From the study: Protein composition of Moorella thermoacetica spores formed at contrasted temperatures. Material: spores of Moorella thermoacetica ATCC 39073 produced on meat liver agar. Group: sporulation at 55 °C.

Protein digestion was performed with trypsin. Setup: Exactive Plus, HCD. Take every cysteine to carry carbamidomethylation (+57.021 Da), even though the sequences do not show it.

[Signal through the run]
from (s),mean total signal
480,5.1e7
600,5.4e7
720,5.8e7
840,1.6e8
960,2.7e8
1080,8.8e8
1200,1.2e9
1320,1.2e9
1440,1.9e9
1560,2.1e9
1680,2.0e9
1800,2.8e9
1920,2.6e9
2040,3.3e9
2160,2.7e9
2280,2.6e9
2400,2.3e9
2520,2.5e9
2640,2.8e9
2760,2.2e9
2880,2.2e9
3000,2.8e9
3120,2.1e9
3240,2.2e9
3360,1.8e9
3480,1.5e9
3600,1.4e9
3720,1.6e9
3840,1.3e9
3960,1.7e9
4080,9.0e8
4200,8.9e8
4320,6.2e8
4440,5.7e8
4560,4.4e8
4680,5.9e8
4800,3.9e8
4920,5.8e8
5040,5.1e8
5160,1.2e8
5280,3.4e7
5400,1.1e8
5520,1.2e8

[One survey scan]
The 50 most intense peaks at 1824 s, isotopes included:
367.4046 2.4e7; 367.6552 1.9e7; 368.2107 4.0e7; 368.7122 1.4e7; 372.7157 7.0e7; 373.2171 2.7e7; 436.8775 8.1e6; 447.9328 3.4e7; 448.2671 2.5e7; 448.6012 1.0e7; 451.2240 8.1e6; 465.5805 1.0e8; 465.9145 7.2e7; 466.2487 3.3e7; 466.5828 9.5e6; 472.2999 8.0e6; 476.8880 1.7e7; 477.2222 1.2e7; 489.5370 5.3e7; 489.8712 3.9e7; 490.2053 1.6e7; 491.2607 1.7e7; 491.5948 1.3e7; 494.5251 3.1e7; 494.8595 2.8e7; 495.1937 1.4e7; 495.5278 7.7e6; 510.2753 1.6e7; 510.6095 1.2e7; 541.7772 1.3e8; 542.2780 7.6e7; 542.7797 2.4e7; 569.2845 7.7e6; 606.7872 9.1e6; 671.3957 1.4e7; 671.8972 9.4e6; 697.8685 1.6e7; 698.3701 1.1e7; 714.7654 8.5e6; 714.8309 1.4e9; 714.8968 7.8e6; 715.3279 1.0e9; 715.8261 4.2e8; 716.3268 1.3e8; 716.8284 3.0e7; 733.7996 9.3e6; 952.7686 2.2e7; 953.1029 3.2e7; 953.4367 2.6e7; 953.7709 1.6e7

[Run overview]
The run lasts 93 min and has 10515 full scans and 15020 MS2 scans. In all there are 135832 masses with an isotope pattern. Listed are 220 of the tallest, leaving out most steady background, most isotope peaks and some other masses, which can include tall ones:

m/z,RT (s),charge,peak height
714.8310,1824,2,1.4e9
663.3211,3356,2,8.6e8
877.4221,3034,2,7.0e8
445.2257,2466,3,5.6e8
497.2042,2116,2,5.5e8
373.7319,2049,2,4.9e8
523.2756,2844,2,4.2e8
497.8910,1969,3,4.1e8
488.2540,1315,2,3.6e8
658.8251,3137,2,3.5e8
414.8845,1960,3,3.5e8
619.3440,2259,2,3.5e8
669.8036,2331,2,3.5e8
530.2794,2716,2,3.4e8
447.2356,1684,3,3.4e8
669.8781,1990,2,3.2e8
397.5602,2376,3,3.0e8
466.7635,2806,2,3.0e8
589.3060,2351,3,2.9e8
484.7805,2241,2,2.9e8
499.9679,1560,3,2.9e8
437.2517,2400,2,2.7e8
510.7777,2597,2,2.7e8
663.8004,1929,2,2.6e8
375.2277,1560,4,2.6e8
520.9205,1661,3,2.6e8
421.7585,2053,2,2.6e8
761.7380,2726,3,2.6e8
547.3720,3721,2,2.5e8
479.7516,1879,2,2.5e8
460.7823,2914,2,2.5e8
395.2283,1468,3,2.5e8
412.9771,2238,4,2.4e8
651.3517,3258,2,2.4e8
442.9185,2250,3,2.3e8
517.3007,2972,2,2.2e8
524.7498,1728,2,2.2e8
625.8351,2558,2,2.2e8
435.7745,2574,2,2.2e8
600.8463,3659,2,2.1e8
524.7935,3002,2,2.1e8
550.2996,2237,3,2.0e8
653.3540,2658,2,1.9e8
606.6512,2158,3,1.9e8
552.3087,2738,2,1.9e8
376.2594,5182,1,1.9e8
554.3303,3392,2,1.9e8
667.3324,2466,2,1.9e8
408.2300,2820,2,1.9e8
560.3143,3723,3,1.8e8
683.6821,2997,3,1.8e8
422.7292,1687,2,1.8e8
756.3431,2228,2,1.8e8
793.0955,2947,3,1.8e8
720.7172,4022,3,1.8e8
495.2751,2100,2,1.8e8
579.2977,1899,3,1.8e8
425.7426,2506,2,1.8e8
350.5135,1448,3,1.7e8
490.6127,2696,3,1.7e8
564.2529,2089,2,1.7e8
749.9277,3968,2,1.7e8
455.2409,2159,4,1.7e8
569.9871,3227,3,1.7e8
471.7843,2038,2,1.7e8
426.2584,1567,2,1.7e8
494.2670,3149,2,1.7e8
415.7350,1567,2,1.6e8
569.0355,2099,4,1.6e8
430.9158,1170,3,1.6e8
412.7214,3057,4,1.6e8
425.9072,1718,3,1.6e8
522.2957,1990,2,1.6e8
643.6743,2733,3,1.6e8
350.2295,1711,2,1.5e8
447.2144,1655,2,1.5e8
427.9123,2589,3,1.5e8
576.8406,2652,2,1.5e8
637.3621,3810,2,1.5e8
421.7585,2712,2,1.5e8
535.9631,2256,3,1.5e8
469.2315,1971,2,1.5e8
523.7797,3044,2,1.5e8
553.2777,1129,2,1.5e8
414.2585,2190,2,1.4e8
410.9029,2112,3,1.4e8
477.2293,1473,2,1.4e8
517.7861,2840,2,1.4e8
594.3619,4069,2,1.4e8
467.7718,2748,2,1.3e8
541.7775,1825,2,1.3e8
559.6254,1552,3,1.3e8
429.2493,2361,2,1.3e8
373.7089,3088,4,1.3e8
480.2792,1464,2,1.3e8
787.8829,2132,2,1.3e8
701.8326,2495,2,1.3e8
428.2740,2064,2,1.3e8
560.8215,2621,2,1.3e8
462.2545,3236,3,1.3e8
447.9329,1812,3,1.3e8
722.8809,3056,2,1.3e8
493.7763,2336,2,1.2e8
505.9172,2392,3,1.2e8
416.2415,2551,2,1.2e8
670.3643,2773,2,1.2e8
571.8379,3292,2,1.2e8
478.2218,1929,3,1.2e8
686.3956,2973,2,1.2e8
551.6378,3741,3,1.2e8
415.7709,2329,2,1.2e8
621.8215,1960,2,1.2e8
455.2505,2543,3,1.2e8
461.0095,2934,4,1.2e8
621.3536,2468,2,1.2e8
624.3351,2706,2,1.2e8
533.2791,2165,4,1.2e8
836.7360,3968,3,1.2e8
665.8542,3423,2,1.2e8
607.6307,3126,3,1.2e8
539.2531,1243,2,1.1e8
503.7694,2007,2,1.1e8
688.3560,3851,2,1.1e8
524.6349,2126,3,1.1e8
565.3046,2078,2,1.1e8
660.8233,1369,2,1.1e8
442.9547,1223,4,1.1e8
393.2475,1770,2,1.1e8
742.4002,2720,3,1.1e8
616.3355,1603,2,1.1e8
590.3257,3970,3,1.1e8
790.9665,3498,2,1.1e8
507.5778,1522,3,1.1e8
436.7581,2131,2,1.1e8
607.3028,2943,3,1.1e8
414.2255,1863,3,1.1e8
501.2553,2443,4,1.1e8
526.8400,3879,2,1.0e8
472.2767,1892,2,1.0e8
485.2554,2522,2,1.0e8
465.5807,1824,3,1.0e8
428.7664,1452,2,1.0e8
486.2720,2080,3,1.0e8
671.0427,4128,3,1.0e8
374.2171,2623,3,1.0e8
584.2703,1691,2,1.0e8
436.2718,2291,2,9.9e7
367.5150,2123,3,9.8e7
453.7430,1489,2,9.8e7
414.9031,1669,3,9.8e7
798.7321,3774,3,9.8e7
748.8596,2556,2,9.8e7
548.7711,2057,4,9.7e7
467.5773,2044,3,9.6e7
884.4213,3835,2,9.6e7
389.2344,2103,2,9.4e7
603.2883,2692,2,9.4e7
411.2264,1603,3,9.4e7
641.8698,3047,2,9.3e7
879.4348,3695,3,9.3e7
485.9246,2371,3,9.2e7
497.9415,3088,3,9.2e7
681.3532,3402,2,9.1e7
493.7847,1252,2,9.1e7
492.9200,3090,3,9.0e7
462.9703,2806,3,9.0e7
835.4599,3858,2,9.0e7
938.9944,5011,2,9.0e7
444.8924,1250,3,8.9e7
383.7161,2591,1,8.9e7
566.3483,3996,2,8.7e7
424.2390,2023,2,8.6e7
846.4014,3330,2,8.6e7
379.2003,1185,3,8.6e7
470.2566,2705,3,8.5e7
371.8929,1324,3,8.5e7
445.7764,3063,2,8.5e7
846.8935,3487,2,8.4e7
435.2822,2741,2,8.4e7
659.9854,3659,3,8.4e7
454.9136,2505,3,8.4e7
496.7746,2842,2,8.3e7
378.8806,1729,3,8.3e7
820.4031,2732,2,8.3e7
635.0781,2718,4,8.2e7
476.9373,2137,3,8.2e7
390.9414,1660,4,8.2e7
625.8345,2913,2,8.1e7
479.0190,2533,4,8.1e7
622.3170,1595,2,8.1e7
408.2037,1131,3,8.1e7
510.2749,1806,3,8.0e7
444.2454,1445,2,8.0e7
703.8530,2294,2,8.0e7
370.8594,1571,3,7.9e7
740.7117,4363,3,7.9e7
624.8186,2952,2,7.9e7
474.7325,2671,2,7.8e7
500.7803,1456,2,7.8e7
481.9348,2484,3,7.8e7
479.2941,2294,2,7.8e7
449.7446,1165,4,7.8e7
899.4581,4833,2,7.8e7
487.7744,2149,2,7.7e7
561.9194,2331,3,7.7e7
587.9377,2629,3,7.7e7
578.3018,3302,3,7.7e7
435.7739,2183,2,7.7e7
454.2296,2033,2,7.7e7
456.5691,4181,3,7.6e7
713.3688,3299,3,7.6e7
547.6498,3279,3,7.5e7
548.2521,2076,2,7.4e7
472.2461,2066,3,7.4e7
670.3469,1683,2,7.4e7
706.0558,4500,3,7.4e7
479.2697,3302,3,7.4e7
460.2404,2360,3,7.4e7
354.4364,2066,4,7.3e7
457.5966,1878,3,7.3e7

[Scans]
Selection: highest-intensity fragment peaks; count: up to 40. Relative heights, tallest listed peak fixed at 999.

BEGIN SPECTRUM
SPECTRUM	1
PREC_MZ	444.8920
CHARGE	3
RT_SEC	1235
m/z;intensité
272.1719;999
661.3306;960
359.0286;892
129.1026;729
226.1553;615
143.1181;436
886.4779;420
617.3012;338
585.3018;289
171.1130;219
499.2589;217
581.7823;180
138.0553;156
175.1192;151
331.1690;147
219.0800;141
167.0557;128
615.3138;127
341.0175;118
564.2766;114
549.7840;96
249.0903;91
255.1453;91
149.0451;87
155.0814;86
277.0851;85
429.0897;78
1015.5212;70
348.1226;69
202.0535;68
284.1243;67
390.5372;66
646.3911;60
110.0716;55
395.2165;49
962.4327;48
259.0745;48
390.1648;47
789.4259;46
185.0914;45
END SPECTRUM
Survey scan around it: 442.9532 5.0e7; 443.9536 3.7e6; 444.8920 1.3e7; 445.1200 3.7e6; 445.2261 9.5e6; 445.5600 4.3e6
Marked peaks: {"y1": 175.1192, "y2": 272.1719, "y4": 564.2766, "y5": 661.3306, "y5 2+": 331.1690, "y6": 789.4259, "y6 2+": 395.2165, "y7": 886.4779, "y8": 1015.5212, "y9 2+": 581.7823, "y10 2+": 617.3012, "b2": 171.1130, "y2-NH3": 255.1453, "y8-H2O 2+": 499.2589, "y9-CH4SO 2+": 549.7840, "y10-CH4SO 2+": 585.3018, "a2": 143.1181, "internal-AM(ox)": 219.0800, "internal-PK": 226.1553, "internal-M(ox)E-CO": 249.0903, "internal-M(ox)E-H2O": 259.0745, "internal-M(ox)E": 277.0851, "internal-AM(ox)E": 348.1226, "internal-PYE": 390.1648, "internal-PKPYE": 615.3138}
Call: VAM(ox)EPKPYEPR
Posterior probability: 0.99
Protein: Xylose isomerase (Moth_2026, Q2RGW7)

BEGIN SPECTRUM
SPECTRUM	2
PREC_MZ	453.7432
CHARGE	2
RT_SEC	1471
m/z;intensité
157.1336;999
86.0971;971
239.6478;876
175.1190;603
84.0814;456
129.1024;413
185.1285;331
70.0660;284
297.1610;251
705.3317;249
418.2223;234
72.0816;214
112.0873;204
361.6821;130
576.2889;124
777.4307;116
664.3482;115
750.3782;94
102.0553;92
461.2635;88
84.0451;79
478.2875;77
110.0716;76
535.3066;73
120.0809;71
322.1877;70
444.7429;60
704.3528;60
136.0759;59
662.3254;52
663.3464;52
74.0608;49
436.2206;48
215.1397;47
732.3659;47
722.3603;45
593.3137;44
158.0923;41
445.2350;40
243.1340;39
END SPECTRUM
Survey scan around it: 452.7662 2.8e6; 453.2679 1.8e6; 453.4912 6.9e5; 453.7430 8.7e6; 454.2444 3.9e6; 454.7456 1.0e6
Marked peaks: {"y1": 175.1190, "y3": 478.2875, "y4": 593.3137, "y4 2+": 297.1610, "y5": 722.3603, "y5 2+": 361.6821, "y6 2+": 418.2223, "b2": 185.1285, "b6": 732.3659, "y1-NH3": 158.0923, "y3-NH3": 461.2635, "y4-NH3": 576.2889, "y5-H2O": 704.3528, "y5-NH3": 705.3317, "a2": 157.1336, "internal-LE-CO": 215.1397, "internal-LE": 243.1340, "immonium E-H2O": 84.0451, "immonium L/I": 86.0971, "immonium E": 102.0553, "immonium R-NH3": 112.0873, "immonium F": 120.0809}
Call: ALEDFRR
Posterior probability: 0.99
Protein: Carbon monoxide dehydrogenase/acetyl-CoA synthase subunit beta (P27989)

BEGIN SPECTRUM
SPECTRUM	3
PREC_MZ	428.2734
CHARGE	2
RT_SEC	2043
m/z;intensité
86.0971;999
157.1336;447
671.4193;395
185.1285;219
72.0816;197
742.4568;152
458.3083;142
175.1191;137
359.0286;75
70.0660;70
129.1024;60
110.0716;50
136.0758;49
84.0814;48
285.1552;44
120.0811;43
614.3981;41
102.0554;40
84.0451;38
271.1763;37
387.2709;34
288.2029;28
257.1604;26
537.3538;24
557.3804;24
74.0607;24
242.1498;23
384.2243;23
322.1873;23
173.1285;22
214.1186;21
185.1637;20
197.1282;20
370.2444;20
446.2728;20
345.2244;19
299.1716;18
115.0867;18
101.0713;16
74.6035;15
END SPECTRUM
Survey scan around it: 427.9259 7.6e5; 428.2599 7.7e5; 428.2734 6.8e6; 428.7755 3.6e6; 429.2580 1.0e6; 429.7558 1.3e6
Marked peaks: {"y1": 175.1191, "y2": 288.2029, "y3": 387.2709, "y4": 458.3083, "y5": 557.3804, "y6": 614.3981, "y7": 671.4193, "y8": 742.4568, "b2": 185.1285, "b3": 242.1498, "b4": 299.1716, "y2-NH3": 271.1763, "y3-NH3": 370.2444, "a2": 157.1336, "internal-GGV": 214.1186, "internal-AGGV": 285.1552, "immonium V": 72.0816, "immonium L/I": 86.0971}
Call: LAGGVAVIR
Posterior probability: 0.99
Protein: Chaperonin GroEL 1 (groEL1, Q2RL13)

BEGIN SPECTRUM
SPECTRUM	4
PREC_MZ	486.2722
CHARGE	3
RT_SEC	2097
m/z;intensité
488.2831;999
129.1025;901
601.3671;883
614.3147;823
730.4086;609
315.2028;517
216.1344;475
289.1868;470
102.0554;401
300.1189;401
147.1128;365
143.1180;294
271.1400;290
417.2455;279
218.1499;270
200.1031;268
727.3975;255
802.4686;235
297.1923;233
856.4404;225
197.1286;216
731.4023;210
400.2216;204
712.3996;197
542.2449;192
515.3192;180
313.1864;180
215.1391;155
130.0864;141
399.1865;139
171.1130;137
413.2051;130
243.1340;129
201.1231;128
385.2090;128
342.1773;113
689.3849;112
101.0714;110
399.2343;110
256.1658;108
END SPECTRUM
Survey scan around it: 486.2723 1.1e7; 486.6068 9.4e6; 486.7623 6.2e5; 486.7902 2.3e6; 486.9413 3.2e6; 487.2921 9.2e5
Marked peaks: {"y1": 147.1128, "y2": 218.1499, "y3": 289.1868, "y4": 417.2455, "y5": 488.2831, "y6": 601.3671, "y7": 730.4086, "b2": 216.1344, "b3": 315.2028, "b6": 614.3147, "b7": 727.3975, "b8": 856.4404, "y1-H2O": 129.1025, "y1-NH3": 130.0864, "y2-NH3": 201.1231, "y4-H2O": 399.2343, "y4-NH3": 400.2216, "y7-H2O": 712.3996, "b3-H2O": 297.1923, "internal-VP": 197.1286, "internal-AQ": 200.1031, "internal-IE-CO": 215.1391, "internal-IE": 243.1340, "internal-AQA": 271.1400, "internal-PSD": 300.1189, "internal-IAQ": 313.1864, "internal-AQAA": 342.1773, "internal-VPSD": 399.1865, "internal-PSDI": 413.2051, "internal-PSDIE": 542.2449, "immonium Q": 101.0714, "immonium E": 102.0554}
Call: SKVPSDIEIAQAAK
Posterior probability: 0.99
Protein: Formate--tetrahydrofolate ligase (fhs, Q2RM91)

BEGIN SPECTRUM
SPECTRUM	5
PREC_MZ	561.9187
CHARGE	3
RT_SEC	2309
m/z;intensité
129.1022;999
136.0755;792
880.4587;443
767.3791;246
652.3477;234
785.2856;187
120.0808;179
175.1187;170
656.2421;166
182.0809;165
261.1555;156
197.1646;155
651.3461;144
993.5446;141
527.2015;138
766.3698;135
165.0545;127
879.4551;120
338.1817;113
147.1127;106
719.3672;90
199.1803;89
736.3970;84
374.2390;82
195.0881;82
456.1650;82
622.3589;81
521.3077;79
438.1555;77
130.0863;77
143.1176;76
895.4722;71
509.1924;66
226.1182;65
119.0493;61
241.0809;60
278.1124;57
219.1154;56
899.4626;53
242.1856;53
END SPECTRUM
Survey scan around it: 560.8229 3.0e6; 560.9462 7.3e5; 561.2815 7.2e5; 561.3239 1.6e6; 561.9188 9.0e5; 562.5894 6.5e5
Marked peaks: {"y1": 147.1127, "y2": 261.1555, "y3": 374.2390, "y4": 521.3077, "y5": 622.3589, "y6": 736.3970, "y7": 899.4626, "b2": 195.0881, "b4": 456.1650, "b5": 527.2015, "b6": 656.2421, "b7": 785.2856, "y1-H2O": 129.1022, "y1-NH3": 130.0863, "y6-NH3": 719.3672, "b4-H2O": 438.1555, "b5-H2O": 509.1924, "internal-YN": 278.1124, "immonium F": 120.0808, "immonium Y": 136.0755}
Call: HGCTAEEYNTFLNK
Posterior probability: 0.99
Protein: Adenosylhomocysteinase (ahcY, Q2RKL5)

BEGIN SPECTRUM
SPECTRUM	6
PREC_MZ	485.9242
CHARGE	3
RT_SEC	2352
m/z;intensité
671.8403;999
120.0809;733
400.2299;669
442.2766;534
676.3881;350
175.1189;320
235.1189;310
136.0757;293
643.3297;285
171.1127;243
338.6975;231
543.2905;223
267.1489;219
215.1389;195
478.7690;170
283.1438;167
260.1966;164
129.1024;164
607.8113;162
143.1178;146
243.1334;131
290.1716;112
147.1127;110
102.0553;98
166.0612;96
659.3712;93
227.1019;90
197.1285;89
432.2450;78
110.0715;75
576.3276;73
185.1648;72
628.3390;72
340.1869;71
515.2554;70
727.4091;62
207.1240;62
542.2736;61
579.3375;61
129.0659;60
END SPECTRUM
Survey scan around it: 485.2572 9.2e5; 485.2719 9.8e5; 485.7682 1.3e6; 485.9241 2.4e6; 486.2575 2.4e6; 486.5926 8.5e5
Marked peaks: {"y1": 175.1189, "y7 2+": 478.7690, "y8 2+": 543.2905, "y9 2+": 607.8113, "y10 2+": 643.3297, "y11 2+": 671.8403, "b2": 171.1127, "y4-NH3": 576.3276, "a2": 143.1178, "immonium E": 102.0553, "immonium Y": 136.0757}
Call: LGAEESYIVYRR
Posterior probability: 0.99
Protein: Sulfide dehydrogenase (Flavoprotein) subunit SudA (Moth_1517, Q2RIB3)

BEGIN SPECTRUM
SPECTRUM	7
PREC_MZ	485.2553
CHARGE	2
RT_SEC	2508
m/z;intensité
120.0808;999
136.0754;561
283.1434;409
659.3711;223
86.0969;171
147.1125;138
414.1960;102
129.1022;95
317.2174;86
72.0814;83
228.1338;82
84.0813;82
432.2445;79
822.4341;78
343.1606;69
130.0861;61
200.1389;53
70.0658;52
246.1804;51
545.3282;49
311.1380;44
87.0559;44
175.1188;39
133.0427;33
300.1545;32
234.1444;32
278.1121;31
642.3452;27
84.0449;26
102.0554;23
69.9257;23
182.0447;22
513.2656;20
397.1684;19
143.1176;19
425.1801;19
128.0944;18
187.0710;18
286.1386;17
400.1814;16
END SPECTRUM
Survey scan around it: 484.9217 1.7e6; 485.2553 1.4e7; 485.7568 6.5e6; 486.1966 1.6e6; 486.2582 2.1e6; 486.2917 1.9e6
Marked peaks: {"y1": 147.1125, "y2": 246.1804, "y3": 317.2174, "y4": 432.2445, "y5": 545.3282, "y6": 659.3711, "y7": 822.4341, "b2": 311.1380, "b3": 425.1801, "y1-H2O": 129.1022, "y1-NH3": 130.0861, "y6-NH3": 642.3452, "a2": 283.1434, "internal-DA": 187.0710, "internal-NI-CO": 200.1389, "internal-NI": 228.1338, "internal-YN": 278.1121, "internal-DAV": 286.1386, "internal-IDA": 300.1545, "internal-NID": 343.1606, "internal-NIDA": 414.1960, "immonium V": 72.0814, "immonium K-NH3": 84.0813, "immonium L/I": 86.0969, "immonium N": 87.0559, "immonium F": 120.0808, "immonium Y": 136.0754}
Call: FYNIDAVK
Posterior probability: 0.99
Protein: Pyruvate:ferredoxin oxidoreductase (Moth_0064, Q2RMD6)

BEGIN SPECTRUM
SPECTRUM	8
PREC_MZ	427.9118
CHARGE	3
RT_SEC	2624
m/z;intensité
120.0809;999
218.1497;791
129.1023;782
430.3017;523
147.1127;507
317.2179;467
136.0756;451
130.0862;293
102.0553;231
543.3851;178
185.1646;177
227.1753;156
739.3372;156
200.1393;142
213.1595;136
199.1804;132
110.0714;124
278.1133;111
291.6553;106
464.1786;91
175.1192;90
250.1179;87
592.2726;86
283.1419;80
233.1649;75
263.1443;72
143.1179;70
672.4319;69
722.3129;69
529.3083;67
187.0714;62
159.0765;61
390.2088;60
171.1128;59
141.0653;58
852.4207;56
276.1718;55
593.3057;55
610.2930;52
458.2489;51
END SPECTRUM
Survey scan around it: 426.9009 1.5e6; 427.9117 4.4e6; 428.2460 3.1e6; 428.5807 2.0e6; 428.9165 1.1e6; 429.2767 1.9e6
Marked peaks: {"y1": 147.1127, "y2": 218.1497, "y3": 317.2179, "y4": 430.3017, "y5": 543.3851, "y6": 672.4319, "b2": 276.1718, "b3": 390.2088, "b5": 610.2930, "b6": 739.3372, "b7": 852.4207, "y1-H2O": 129.1023, "y1-NH3": 130.0862, "y2-H2O": 200.1393, "b6-NH3": 722.3129, "internal-VA-CO": 143.1179, "internal-GE-CO": 159.0765, "internal-VA": 171.1128, "internal-LV-CO": 185.1646, "internal-GE": 187.0714, "internal-IL-CO": 199.1804, "internal-LV": 213.1595, "internal-IL": 227.1753, "internal-NY-CO": 250.1179, "internal-NY": 278.1133, "internal-NYGE": 464.1786, "immonium E": 102.0553, "immonium F": 120.0809, "immonium Y": 136.0756}
Call: FKNYGEILVAK
Posterior probability: 0.99
Protein: Carbon monoxide dehydrogenase/acetyl-CoA synthase subunit alpha (P27988)

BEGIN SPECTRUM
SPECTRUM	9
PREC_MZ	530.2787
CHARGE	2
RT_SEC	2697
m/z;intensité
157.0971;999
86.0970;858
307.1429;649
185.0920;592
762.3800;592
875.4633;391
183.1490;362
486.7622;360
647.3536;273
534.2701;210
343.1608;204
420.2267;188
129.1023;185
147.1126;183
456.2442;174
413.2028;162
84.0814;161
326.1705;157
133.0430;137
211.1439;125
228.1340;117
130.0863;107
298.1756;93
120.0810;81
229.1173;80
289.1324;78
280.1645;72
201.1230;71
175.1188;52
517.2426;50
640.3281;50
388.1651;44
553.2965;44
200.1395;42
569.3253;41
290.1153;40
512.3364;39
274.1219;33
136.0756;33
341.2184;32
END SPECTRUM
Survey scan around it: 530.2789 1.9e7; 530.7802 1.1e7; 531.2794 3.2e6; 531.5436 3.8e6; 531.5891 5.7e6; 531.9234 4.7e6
Marked peaks: {"y1": 147.1126, "y2": 307.1429, "y3": 420.2267, "y4": 534.2701, "y5": 647.3536, "y6": 762.3800, "y7": 875.4633, "y8 2+": 486.7622, "b2": 185.0920, "b3": 298.1756, "b4": 413.2028, "b6": 640.3281, "y1-H2O": 129.1023, "y1-NH3": 130.0863, "y2-H2O": 289.1324, "y2-NH3": 290.1153, "y4-NH3": 517.2426, "b3-H2O": 280.1645, "a2": 157.0971, "internal-PL-CO": 183.1490, "internal-IN-CO": 200.1395, "internal-LD-CO": 201.1230, "internal-PL": 211.1439, "internal-IN": 228.1340, "internal-LD": 229.1173, "internal-IC": 274.1219, "internal-PLD": 326.1705, "internal-INI": 341.2184, "internal-DIN": 343.1608, "internal-NIC": 388.1651, "internal-LDIN": 456.2442, "internal-PLDIN": 553.2965, "immonium K-NH3": 84.0814, "immonium L/I": 86.0970, "immonium C(cam)": 133.0430}
Call: SPLDINICK
Posterior probability: 0.99
Protein: Corrinoid/iron-sulfur protein small subunit (acsD, Q07341)

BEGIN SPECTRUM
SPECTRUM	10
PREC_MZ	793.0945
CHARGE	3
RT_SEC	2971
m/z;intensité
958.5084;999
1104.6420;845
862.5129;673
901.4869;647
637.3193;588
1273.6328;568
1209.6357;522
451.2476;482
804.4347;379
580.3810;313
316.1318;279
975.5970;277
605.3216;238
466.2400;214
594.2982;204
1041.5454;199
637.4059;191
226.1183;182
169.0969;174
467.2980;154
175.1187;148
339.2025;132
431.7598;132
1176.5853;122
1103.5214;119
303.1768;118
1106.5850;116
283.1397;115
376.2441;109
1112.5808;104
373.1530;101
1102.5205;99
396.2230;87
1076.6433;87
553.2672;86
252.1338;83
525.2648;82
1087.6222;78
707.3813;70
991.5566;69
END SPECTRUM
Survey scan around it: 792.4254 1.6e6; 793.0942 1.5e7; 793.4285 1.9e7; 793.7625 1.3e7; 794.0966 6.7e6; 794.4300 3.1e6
Marked peaks: {"y1": 175.1187, "y2": 303.1768, "y3": 466.2400, "y4": 594.2982, "y5": 707.3813, "y6": 804.4347, "y7": 901.4869, "y7 2+": 451.2476, "y8": 958.5084, "y10": 1176.5853, "y11": 1273.6328, "y11 2+": 637.3193, "b4": 467.2980, "b5": 580.3810, "b6": 637.4059, "b8": 862.5129, "b8 2+": 431.7598, "b9": 975.5970, "b10": 1104.6420, "y9-CH4SO": 1041.5454, "y10-CH4SO": 1112.5808, "y11-CH4SO": 1209.6357, "y11-CH4SO 2+": 605.3216, "b3-NH3 2+": 169.0969, "b10-NH3": 1087.6222, "a10": 1076.6433, "internal-PQ": 226.1183, "internal-GPP": 252.1338, "internal-GPQ": 283.1397, "internal-PAM(ox)": 316.1318, "internal-PQI": 339.2025, "internal-PAM(ox)G": 373.1530, "internal-IGPQ": 396.2230}
Call: KPQIIGPQIEPAM(ox)GPPLQYQR
Posterior probability: 0.99
Protein: Oxalate oxidoreductase subunit alpha (Moth_1592, Q2RI41)

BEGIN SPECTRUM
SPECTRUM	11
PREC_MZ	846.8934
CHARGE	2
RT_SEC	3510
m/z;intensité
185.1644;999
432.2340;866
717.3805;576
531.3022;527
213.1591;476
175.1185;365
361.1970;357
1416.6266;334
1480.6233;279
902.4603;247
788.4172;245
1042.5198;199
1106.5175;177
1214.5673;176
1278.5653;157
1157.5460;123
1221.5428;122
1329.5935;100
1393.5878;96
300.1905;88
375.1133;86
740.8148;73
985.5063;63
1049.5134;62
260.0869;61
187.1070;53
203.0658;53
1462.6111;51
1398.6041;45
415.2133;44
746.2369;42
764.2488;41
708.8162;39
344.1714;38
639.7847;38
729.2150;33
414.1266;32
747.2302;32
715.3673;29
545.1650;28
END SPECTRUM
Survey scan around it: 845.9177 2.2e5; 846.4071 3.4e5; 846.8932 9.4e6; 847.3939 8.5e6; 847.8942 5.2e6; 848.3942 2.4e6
Marked peaks: {"y1": 175.1185, "y2": 361.1970, "y3": 432.2340, "y4": 531.3022, "y5": 717.3805, "y6": 788.4172, "y7": 902.4603, "y9": 1106.5175, "y10": 1221.5428, "y11": 1278.5653, "y11 2+": 639.7847, "y12": 1393.5878, "y13": 1480.6233, "y13 2+": 740.8148, "b2": 213.1591, "b3": 300.1905, "b4": 415.2133, "y2-NH3": 344.1714, "y9-CH4SO": 1042.5198, "y10-CH4SO": 1157.5460, "y11-CH4SO": 1214.5673, "y12-CH4SO": 1329.5935, "y13-CH4SO": 1416.6266, "y13-H2O": 1462.6111, "y13-CH4SO 2+": 708.8162, "a2": 185.1644, "internal-VS": 187.1070, "internal-SD": 203.0658, "internal-SDG": 260.0869, "internal-SDGN(deam)": 375.1133}
Call: IVSDGN(deam)GM(ox)NAWVAWR
Posterior probability: 0.99
Protein: Lysozyme C (LYZ, P00698, Gallus gallus), a common contaminant

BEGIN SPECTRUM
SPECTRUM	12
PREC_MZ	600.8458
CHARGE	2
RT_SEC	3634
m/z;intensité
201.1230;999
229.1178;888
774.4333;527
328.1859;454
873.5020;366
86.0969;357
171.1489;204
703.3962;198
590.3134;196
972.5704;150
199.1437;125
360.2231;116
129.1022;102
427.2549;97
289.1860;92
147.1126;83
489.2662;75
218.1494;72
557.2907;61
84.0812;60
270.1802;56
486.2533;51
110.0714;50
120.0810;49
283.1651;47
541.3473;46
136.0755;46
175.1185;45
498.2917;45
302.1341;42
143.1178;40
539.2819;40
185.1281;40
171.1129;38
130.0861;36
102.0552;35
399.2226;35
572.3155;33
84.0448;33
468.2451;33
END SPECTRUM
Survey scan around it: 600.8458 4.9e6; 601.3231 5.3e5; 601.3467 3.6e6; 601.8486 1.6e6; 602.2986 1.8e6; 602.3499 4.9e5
Marked peaks: {"y1": 147.1126, "y2": 218.1494, "y3": 289.1860, "y4": 360.2231, "y5": 489.2662, "y6": 590.3134, "y7": 703.3962, "y8": 774.4333, "y9": 873.5020, "y10": 972.5704, "b2": 229.1178, "b3": 328.1859, "b4": 427.2549, "b5": 498.2917, "y1-H2O": 129.1022, "y1-NH3": 130.0861, "a2": 201.1230, "internal-VA-CO": 143.1178, "internal-VA": 171.1129, "internal-VV-CO": 171.1489, "internal-AL": 185.1281, "internal-VV": 199.1437, "internal-VVA": 270.1802, "internal-TEA": 302.1341, "immonium E-H2O": 84.0448, "immonium K-NH3": 84.0812, "immonium L/I": 86.0969, "immonium E": 102.0552}
Call: DIVVALTEAAAK
Posterior probability: 0.99
Protein: Oxalate oxidoreductase subunit delta (Moth_1593, Q2RI40)

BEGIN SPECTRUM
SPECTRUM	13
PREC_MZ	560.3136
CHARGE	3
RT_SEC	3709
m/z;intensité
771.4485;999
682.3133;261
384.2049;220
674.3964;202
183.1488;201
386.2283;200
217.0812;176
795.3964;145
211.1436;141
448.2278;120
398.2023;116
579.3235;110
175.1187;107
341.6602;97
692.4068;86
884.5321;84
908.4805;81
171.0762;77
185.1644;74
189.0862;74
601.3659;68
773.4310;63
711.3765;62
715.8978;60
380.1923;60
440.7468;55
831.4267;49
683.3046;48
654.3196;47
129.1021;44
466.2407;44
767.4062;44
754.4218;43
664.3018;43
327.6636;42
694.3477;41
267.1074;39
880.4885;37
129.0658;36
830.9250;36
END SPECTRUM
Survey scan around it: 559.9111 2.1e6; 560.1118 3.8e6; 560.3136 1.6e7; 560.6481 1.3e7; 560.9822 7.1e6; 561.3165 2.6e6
Marked peaks: {"y1": 175.1187, "y3": 448.2278, "y5": 674.3964, "y6": 771.4485, "y6 2+": 386.2283, "y7": 884.5321, "b2": 217.0812, "b6": 682.3133, "b6 2+": 341.6602, "b7": 795.3964, "b7 2+": 398.2023, "b8": 908.4805, "y6-NH3": 754.4218, "b6-H2O": 664.3018, "a2": 189.0862, "a6": 654.3196, "a7": 767.4062, "a8": 880.4885, "internal-LP-CO": 183.1488, "internal-LP": 211.1436, "internal-EH": 267.1074, "internal-EHL": 380.1923, "internal-AKEH": 466.2407}
Call: TDAKEHLLPLLSWR
Posterior probability: 0.99
Protein: Corrinoid/iron-sulfur protein large subunit (acsC, Q07340)

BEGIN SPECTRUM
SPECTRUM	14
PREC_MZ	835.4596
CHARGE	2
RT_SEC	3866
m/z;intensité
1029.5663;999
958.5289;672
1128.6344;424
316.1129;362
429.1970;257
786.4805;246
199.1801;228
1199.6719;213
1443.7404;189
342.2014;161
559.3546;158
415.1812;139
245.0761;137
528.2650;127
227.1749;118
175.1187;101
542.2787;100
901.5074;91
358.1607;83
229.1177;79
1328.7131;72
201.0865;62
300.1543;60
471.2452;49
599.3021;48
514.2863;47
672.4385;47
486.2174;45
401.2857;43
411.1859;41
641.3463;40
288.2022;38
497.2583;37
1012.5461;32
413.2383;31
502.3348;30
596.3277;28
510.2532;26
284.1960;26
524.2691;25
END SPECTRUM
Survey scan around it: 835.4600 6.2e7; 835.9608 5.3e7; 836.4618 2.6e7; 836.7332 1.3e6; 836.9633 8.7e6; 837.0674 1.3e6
Marked peaks: {"y1": 175.1187, "y2": 288.2022, "y3": 401.2857, "y4": 502.3348, "y5": 559.3546, "y6": 672.4385, "y7": 786.4805, "y8": 901.5074, "y9": 958.5289, "y10": 1029.5663, "y11": 1128.6344, "y12": 1199.6719, "y13": 1328.7131, "y14": 1443.7404, "b2": 227.1749, "b3": 342.2014, "b4": 471.2452, "b5": 542.2787, "b6": 641.3463, "y10-NH3": 1012.5461, "b5-H2O": 524.2691, "a2": 199.1801, "a5": 514.2863, "internal-EA": 201.0865, "internal-LD": 229.1177, "internal-DE": 245.0761, "internal-EAV": 300.1543, "internal-DEA": 316.1129, "internal-LDE": 358.1607, "internal-DEAV": 415.1812, "internal-LDEA": 429.1970}
Call: ILDEAVAGDNIGTLLR
Posterior probability: 0.99
Protein: Elongation factor Tu (tuf, Q2RFP5)

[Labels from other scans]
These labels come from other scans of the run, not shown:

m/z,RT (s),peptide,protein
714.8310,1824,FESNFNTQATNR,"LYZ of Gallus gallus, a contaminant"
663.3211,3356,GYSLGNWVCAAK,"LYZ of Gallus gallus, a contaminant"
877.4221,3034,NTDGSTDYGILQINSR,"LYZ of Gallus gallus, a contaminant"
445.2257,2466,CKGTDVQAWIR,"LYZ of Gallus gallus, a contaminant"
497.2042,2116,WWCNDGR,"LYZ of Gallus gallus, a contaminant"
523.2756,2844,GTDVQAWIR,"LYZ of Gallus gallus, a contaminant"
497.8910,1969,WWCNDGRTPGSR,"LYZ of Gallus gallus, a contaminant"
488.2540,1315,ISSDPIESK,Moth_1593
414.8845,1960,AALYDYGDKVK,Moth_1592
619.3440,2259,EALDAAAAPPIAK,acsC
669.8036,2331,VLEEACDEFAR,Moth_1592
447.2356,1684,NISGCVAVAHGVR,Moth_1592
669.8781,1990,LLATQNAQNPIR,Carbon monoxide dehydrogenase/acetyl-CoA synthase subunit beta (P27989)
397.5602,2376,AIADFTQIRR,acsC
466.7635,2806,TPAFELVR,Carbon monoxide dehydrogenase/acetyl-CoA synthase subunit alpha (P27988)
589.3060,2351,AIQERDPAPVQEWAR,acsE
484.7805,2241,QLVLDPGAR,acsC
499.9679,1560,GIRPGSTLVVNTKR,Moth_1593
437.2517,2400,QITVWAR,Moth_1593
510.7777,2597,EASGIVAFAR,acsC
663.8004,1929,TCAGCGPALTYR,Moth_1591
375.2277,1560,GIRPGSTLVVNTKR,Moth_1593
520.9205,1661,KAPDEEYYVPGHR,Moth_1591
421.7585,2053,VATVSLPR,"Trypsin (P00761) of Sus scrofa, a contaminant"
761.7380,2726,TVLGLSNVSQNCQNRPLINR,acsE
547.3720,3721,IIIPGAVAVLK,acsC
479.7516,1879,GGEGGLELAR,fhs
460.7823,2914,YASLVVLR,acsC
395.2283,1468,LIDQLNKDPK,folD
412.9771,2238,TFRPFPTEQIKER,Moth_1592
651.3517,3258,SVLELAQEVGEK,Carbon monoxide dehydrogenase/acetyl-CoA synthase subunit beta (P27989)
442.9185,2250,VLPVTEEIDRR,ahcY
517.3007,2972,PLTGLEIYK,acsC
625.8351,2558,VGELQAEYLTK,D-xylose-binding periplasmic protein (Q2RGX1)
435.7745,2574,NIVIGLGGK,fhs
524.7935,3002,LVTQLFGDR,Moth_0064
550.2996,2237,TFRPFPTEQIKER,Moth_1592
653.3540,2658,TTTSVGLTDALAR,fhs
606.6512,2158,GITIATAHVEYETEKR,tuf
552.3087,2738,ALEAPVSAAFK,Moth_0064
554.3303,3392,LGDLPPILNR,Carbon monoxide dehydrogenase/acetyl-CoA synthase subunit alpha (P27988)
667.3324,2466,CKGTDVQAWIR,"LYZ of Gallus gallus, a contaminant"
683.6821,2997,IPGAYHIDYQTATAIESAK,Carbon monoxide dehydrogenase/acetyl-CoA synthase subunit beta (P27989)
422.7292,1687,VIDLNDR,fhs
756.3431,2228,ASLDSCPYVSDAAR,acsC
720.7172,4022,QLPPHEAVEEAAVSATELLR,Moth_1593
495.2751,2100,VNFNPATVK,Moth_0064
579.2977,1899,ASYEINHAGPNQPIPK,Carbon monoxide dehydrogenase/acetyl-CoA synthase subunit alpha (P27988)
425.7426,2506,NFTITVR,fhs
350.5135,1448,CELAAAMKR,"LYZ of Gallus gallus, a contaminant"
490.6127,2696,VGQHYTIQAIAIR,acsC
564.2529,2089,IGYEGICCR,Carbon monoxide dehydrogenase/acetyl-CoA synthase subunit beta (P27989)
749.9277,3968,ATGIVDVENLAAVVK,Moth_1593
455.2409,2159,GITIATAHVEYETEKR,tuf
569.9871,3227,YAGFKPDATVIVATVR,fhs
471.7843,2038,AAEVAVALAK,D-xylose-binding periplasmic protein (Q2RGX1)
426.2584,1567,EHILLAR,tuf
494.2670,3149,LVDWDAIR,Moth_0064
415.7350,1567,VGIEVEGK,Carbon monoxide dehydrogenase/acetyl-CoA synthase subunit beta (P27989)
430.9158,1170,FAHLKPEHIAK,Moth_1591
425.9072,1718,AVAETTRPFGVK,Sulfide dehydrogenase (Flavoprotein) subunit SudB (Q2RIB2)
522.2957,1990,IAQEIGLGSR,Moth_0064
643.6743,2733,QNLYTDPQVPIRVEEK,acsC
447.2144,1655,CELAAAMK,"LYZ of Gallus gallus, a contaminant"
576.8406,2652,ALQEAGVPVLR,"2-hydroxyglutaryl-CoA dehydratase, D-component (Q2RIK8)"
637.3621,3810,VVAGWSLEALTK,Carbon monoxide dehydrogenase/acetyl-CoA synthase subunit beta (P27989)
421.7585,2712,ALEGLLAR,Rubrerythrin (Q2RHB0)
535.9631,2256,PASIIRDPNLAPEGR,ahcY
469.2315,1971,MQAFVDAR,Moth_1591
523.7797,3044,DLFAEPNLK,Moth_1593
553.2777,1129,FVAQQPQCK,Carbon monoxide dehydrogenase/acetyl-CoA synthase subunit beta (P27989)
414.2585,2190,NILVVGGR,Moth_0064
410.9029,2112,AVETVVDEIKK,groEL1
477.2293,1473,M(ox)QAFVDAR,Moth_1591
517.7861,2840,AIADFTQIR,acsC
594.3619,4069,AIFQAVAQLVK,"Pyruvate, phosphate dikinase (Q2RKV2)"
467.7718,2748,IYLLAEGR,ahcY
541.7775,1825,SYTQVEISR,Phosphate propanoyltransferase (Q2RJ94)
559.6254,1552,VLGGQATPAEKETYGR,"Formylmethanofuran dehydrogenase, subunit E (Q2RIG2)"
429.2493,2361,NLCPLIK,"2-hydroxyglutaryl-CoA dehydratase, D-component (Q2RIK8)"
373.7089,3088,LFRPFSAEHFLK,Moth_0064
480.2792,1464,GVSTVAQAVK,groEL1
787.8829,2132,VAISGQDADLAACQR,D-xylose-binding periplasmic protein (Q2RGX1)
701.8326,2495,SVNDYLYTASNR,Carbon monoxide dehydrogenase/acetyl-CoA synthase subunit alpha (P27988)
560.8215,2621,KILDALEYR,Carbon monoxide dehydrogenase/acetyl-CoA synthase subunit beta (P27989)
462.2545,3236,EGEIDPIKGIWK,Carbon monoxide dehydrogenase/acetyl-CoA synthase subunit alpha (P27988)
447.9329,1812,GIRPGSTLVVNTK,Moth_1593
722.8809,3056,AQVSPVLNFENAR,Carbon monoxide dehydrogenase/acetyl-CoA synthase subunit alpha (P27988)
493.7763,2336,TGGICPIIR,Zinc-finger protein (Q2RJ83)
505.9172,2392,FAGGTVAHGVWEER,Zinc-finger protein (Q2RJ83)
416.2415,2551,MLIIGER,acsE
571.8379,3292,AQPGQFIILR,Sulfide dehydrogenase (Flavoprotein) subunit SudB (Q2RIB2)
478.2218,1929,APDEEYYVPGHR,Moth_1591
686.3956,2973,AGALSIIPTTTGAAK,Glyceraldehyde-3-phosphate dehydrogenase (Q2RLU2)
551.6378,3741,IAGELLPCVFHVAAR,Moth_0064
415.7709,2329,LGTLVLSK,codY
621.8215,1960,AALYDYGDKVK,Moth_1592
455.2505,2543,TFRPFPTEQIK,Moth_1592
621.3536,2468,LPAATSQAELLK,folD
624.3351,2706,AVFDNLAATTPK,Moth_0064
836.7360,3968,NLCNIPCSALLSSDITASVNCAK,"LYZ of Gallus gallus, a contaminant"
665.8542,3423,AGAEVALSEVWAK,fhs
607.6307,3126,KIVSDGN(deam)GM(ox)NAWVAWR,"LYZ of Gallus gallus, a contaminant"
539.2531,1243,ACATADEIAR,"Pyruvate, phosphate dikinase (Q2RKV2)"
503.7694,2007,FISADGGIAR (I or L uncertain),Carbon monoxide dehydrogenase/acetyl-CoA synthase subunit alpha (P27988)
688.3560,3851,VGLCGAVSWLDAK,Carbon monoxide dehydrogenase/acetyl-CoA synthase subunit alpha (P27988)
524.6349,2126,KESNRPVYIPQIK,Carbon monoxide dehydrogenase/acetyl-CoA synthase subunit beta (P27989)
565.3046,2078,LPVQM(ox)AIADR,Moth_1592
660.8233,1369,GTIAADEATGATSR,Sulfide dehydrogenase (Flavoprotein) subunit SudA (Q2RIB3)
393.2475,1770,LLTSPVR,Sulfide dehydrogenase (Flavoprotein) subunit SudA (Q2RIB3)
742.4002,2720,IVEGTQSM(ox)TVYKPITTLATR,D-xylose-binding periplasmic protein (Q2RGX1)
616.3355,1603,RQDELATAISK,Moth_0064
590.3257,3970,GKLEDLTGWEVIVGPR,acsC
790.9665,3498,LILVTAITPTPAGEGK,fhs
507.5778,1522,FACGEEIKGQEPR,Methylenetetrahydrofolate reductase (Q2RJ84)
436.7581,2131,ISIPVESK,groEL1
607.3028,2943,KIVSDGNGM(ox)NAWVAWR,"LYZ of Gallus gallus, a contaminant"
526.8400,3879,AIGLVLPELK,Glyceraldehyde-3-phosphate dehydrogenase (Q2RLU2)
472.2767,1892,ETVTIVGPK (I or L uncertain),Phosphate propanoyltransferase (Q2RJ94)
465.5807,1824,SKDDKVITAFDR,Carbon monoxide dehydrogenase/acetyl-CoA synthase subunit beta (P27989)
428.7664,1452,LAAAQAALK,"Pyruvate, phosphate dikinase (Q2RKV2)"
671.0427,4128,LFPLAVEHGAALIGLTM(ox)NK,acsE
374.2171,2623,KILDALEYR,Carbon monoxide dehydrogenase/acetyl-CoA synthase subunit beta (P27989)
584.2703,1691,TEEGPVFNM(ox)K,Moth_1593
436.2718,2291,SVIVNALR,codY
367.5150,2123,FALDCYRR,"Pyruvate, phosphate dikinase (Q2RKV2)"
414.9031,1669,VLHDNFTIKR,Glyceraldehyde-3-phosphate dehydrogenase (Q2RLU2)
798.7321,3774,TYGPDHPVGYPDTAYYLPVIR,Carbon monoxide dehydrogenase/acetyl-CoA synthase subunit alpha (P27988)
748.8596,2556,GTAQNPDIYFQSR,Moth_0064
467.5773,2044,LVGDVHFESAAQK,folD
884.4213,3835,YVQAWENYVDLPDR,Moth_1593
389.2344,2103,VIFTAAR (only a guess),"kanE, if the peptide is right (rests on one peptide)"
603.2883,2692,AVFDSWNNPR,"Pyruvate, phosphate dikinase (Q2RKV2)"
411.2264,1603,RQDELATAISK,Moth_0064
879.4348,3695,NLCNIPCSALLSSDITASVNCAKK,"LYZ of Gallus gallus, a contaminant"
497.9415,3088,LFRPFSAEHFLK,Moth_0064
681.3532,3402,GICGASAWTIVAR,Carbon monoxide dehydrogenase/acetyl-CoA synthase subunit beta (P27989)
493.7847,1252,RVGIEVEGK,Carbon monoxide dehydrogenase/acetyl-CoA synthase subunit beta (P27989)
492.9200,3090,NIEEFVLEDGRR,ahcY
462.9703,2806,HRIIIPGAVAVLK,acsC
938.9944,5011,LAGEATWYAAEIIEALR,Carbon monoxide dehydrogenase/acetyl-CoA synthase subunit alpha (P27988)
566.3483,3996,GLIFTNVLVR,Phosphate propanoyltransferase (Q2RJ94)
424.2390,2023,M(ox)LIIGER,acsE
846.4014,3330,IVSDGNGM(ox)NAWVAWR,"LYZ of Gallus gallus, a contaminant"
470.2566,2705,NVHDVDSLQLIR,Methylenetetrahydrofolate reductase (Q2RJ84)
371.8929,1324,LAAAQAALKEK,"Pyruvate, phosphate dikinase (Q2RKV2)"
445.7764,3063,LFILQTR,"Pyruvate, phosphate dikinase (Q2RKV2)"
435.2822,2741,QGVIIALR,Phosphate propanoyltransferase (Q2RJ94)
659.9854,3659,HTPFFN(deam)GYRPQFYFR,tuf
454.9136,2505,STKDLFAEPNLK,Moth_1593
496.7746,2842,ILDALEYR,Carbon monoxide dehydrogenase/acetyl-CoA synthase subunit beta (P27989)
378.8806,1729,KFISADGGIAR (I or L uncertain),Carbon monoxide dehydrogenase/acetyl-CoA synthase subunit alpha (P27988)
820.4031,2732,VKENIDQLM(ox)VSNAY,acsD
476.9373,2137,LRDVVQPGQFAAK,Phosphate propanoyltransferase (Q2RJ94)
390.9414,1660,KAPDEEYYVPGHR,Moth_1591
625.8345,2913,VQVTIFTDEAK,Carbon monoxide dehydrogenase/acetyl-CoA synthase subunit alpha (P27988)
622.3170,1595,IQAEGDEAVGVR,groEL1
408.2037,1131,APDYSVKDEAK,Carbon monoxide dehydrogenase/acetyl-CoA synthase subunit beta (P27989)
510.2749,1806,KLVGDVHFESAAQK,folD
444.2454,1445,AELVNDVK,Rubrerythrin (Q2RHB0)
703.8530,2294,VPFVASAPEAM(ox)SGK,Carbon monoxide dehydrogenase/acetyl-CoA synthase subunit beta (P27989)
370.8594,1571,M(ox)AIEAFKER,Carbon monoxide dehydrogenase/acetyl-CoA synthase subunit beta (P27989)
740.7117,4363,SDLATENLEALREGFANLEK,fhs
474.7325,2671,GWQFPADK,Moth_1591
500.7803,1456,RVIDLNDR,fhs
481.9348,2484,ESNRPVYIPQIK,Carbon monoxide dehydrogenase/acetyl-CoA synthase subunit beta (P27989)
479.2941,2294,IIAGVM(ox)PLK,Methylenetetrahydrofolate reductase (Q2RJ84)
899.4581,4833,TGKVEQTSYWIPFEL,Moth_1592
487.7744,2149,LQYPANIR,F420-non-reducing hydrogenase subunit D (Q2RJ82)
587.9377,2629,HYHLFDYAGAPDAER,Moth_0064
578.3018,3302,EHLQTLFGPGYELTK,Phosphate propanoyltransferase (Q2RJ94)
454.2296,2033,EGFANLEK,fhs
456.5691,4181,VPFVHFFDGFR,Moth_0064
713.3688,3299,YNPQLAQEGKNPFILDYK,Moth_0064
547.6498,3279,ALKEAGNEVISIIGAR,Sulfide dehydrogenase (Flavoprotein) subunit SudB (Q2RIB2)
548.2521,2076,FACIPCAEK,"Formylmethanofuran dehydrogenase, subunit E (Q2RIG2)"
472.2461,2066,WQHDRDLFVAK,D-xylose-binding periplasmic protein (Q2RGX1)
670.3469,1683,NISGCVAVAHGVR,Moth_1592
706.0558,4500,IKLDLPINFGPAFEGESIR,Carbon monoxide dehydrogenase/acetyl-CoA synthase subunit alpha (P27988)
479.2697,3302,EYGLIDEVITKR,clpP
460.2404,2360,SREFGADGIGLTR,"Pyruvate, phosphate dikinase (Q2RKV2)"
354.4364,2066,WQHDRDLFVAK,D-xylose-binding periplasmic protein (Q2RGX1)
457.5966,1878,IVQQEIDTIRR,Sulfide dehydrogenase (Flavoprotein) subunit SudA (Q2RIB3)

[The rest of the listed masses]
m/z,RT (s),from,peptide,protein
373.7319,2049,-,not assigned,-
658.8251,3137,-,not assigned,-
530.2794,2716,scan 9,SPLDINICK,acsD
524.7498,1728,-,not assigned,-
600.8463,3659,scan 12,DIVVALTEAAAK,Moth_1593
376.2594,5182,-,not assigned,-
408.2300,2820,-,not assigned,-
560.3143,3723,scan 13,TDAKEHLLPLLSWR,acsC
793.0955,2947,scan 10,KPQIIGPQIEPAM(ox)GPPLQYQR,Moth_1592
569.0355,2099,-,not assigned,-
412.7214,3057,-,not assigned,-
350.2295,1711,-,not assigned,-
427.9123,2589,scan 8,FKNYGEILVAK,Carbon monoxide dehydrogenase/acetyl-CoA synthase subunit alpha (P27988)
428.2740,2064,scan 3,LAGGVAVIR,groEL1
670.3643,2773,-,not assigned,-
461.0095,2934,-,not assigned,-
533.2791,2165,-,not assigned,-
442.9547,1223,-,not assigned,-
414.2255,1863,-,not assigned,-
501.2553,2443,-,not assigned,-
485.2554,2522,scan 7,FYNIDAVK,Moth_0064
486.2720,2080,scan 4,SKVPSDIEIAQAAK,fhs
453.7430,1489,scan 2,ALEDFRR,Carbon monoxide dehydrogenase/acetyl-CoA synthase subunit beta (P27989)
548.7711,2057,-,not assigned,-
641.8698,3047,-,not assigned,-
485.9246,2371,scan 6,LGAEESYIVYRR,Sulfide dehydrogenase (Flavoprotein) subunit SudA (Q2RIB3)
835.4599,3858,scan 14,ILDEAVAGDNIGTLLR,tuf
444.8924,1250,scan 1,VAM(ox)EPKPYEPR,Xylose isomerase (Q2RGW7)
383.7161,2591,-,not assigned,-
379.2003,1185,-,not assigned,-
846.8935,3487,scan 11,IVSDGN(deam)GM(ox)NAWVAWR,"LYZ of Gallus gallus, a contaminant"
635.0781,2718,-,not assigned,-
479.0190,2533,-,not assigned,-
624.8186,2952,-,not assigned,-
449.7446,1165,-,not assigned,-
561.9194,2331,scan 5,HGCTAEEYNTFLNK,ahcY
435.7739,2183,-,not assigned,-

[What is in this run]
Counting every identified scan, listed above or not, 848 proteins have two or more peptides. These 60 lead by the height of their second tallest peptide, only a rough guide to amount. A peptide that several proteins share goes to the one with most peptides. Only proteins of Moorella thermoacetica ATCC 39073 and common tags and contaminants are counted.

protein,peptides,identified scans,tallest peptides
"Lysozyme C (LYZ, P00698, Gallus gallus), a common contaminant",32,168,1.4e9 8.6e8 7.0e8
"Oxalate oxidoreductase subunit alpha (Moth_1592, Q2RI41)",40,129,3.5e8 3.5e8 3.4e8
"Corrinoid/iron-sulfur protein large subunit (acsC, Q07340)",44,138,3.5e8 3.0e8 2.9e8
"Oxalate oxidoreductase subunit delta (Moth_1593, Q2RI40)",34,121,3.6e8 2.9e8 2.7e8
"Oxalate oxidoreductase subunit beta (Moth_1591, Q2RI42)",27,91,2.6e8 2.6e8 1.6e8
"5-methyltetrahydrofolate:corrinoid/iron-sulfur protein co-methyltransferase (acsE, Q46389)",19,86,2.9e8 2.6e8 1.2e8
Carbon monoxide dehydrogenase/acetyl-CoA synthase subunit beta (P27989),62,204,3.2e8 2.4e8 1.8e8
"Formate--tetrahydrofolate ligase (fhs, Q2RM91)",40,124,2.5e8 2.2e8 1.9e8
Carbon monoxide dehydrogenase/acetyl-CoA synthase subunit alpha (P27988),76,227,3.0e8 1.9e8 1.8e8
"Pyruvate:ferredoxin oxidoreductase (Moth_0064, Q2RMD6)",90,215,2.1e8 1.9e8 1.8e8
"Elongation factor Tu (tuf, Q2RFP5)",44,145,1.9e8 1.7e8 9.0e7
"D-xylose-binding periplasmic protein (Moth_2022, Q2RGX1)",18,65,2.2e8 1.7e8 1.3e8
"Adenosylhomocysteinase (ahcY, Q2RKL5)",38,86,2.3e8 1.5e8 1.3e8
"Chaperonin GroEL 1 (groEL1, Q2RL13)",59,119,1.4e8 1.3e8 1.3e8
"2-hydroxyglutaryl-CoA dehydratase, D-component (Moth_1418, Q2RIK8)",40,90,1.5e8 1.3e8 6.2e7
"Bifunctional protein FolD (folD, Q2RIB4)",27,79,2.5e8 1.2e8 9.6e7
"Sulfide dehydrogenase (Flavoprotein) subunit SudB (Moth_1518, Q2RIB2)",27,66,1.6e8 1.2e8 7.5e7
"Zinc-finger protein (Moth_1192, Q2RJ83)",23,45,1.2e8 1.2e8 6.1e7
"Pyruvate, phosphate dikinase (Moth_0607, Q2RKV2)",90,225,1.4e8 1.1e8 1.0e8
"Sulfide dehydrogenase (Flavoprotein) subunit SudA (Moth_1517, Q2RIB3)",41,87,1.1e8 1.1e8 9.2e7
"Glyceraldehyde-3-phosphate dehydrogenase (Moth_0262, Q2RLU2)",30,82,1.2e8 1.0e8 9.8e7
"Phosphate propanoyltransferase (Moth_1181, Q2RJ94)",11,28,1.3e8 1.0e8 8.7e7
"Global transcriptional regulator CodY (codY, Q2RJP4)",16,31,1.2e8 9.9e7 5.8e7
"Methylenetetrahydrofolate reductase (Moth_1191, Q2RJ84)",25,67,1.1e8 8.5e7 7.8e7
"Corrinoid/iron-sulfur protein small subunit (acsD, Q07341)",28,100,3.4e8 8.3e7 7.1e7
"Rubrerythrin (Moth_1879, Q2RHB0)",13,25,1.5e8 8.0e7 4.4e7
"Formylmethanofuran dehydrogenase, subunit E (Moth_1467, Q2RIG2)",15,34,1.3e8 7.4e7 6.1e7
"ATP-dependent Clp protease proteolytic subunit (clpP, Q2RL31)",12,22,7.4e7 6.6e7 5.0e7
"Xylulose kinase (xylB, Q2RGW8)",27,45,7.1e7 6.3e7 3.9e7
"Xylose isomerase (Moth_2026, Q2RGW7)",30,72,8.9e7 5.5e7 5.3e7
"Chaperonin GroEL 2 (groEL2, Q2RGL8)",30,52,5.7e7 5.4e7 2.8e7
"Dissimilatory sulfite reductase beta subunit (Moth_1600, Q2RI33)",21,41,5.5e7 5.4e7 4.0e7
"High molecular weight rubredoxin (hrb, Q9FDN6)",8,14,6.1e7 5.2e7 1.8e7
"Nitric oxide reductase (fprA, Q9FDN7)",17,32,6.1e7 4.9e7 3.2e7
"NADP(+)-dependent formate dehydrogenase subunit beta (fdhB, P77907)",41,67,6.2e7 4.8e7 4.5e7
"4Fe-4S ferredoxin, iron-sulfur binding protein (Moth_1194, Q2RJ81)",96,155,4.9e7 4.6e7 4.6e7
"2-hydroxyglutaryl-CoA dehydratase, D-component (Moth_1446, Q2RII3)",24,40,7.2e7 4.6e7 2.5e7
"Dissimilatory sulfite reductase alpha subunit (Moth_1601, Q2RI32)",26,53,5.6e7 4.4e7 3.1e7
"Cobalamin B12-binding protein (Moth_1447, Q2RII2)",24,49,5.3e7 4.4e7 2.3e7
"Trypsin (P00761, Sus scrofa), a common contaminant",5,8,2.6e8 4.4e7 3.9e7
"Rubrerythrin (Moth_1286, Q2RIY9)",17,31,5.7e7 4.3e7 3.5e7
"DsrC-like protein (Moth_1632, Q2RI05)",9,26,4.9e7 4.3e7 4.0e7
"glucose-6-phosphate isomerase (Moth_0508, Q2RL51)",13,24,5.3e7 4.1e7 1.9e7
"Citrate lyase (Moth_0400, Q2RLF5)",17,33,4.6e7 4.0e7 2.9e7
"ATP synthase subunit alpha (atpA, Q2RFX7)",23,42,4.6e7 3.8e7 3.7e7
"Heterodisulfide reductase, C subunit (Moth_1196, Q2RJ79)",14,31,4.4e7 3.8e7 2.3e7
"Phosphomethylpyrimidine synthase (thiC, Q2RIM5)",22,36,6.0e7 3.7e7 3.1e7
"5-hydroxybenzimidazole synthase BzaB (bzaB, Q2RHR5)",21,33,4.5e7 3.7e7 1.9e7
"Elongation factor Ts (tsf, Q2RJP2)",15,21,6.7e7 3.7e7 3.1e7
"ArCR (Moth_1866, Q2RHC3)",12,20,6.2e7 3.5e7 1.9e7
"Ketol-acid reductoisomerase (NADP(+)) (ilvC, Q2RIS6)",22,37,4.9e7 3.4e7 2.6e7
"Stage IV sporulation protein A (Moth_1319, Q2RIV7)",31,49,3.1e7 3.1e7 2.4e7
"Co-chaperonin GroES (groES, Q2RL14)",5,9,3.4e7 3.1e7 2.1e7
"Small acid-soluble spore protein, alpha/beta type (Moth_0925, Q2RJZ7)",5,6,4.7e7 3.1e7 2.9e6
"Elongation factor G (Moth_1142, Q2RJD3)",38,66,3.0e7 3.0e7 2.7e7
"OsmC-like protein (Moth_1486, Q2RIE4)",7,13,3.8e7 3.0e7 6.5e6
"ATP synthase subunit beta (atpD, Q2RFX9)",25,38,2.9e7 2.8e7 2.3e7
"Glycerate kinase (Moth_0404, Q2RLF1)",19,29,3.1e7 2.8e7 2.6e7
"Probable 6-oxopurine nucleoside phosphorylase (Moth_0705, Q2RKL6)",9,15,3.1e7 2.7e7 1.4e7
"Cobyrinic acid a,c-diamide synthase (Moth_1199, Q2RJ76)",7,13,3.1e7 2.7e7 7.3e6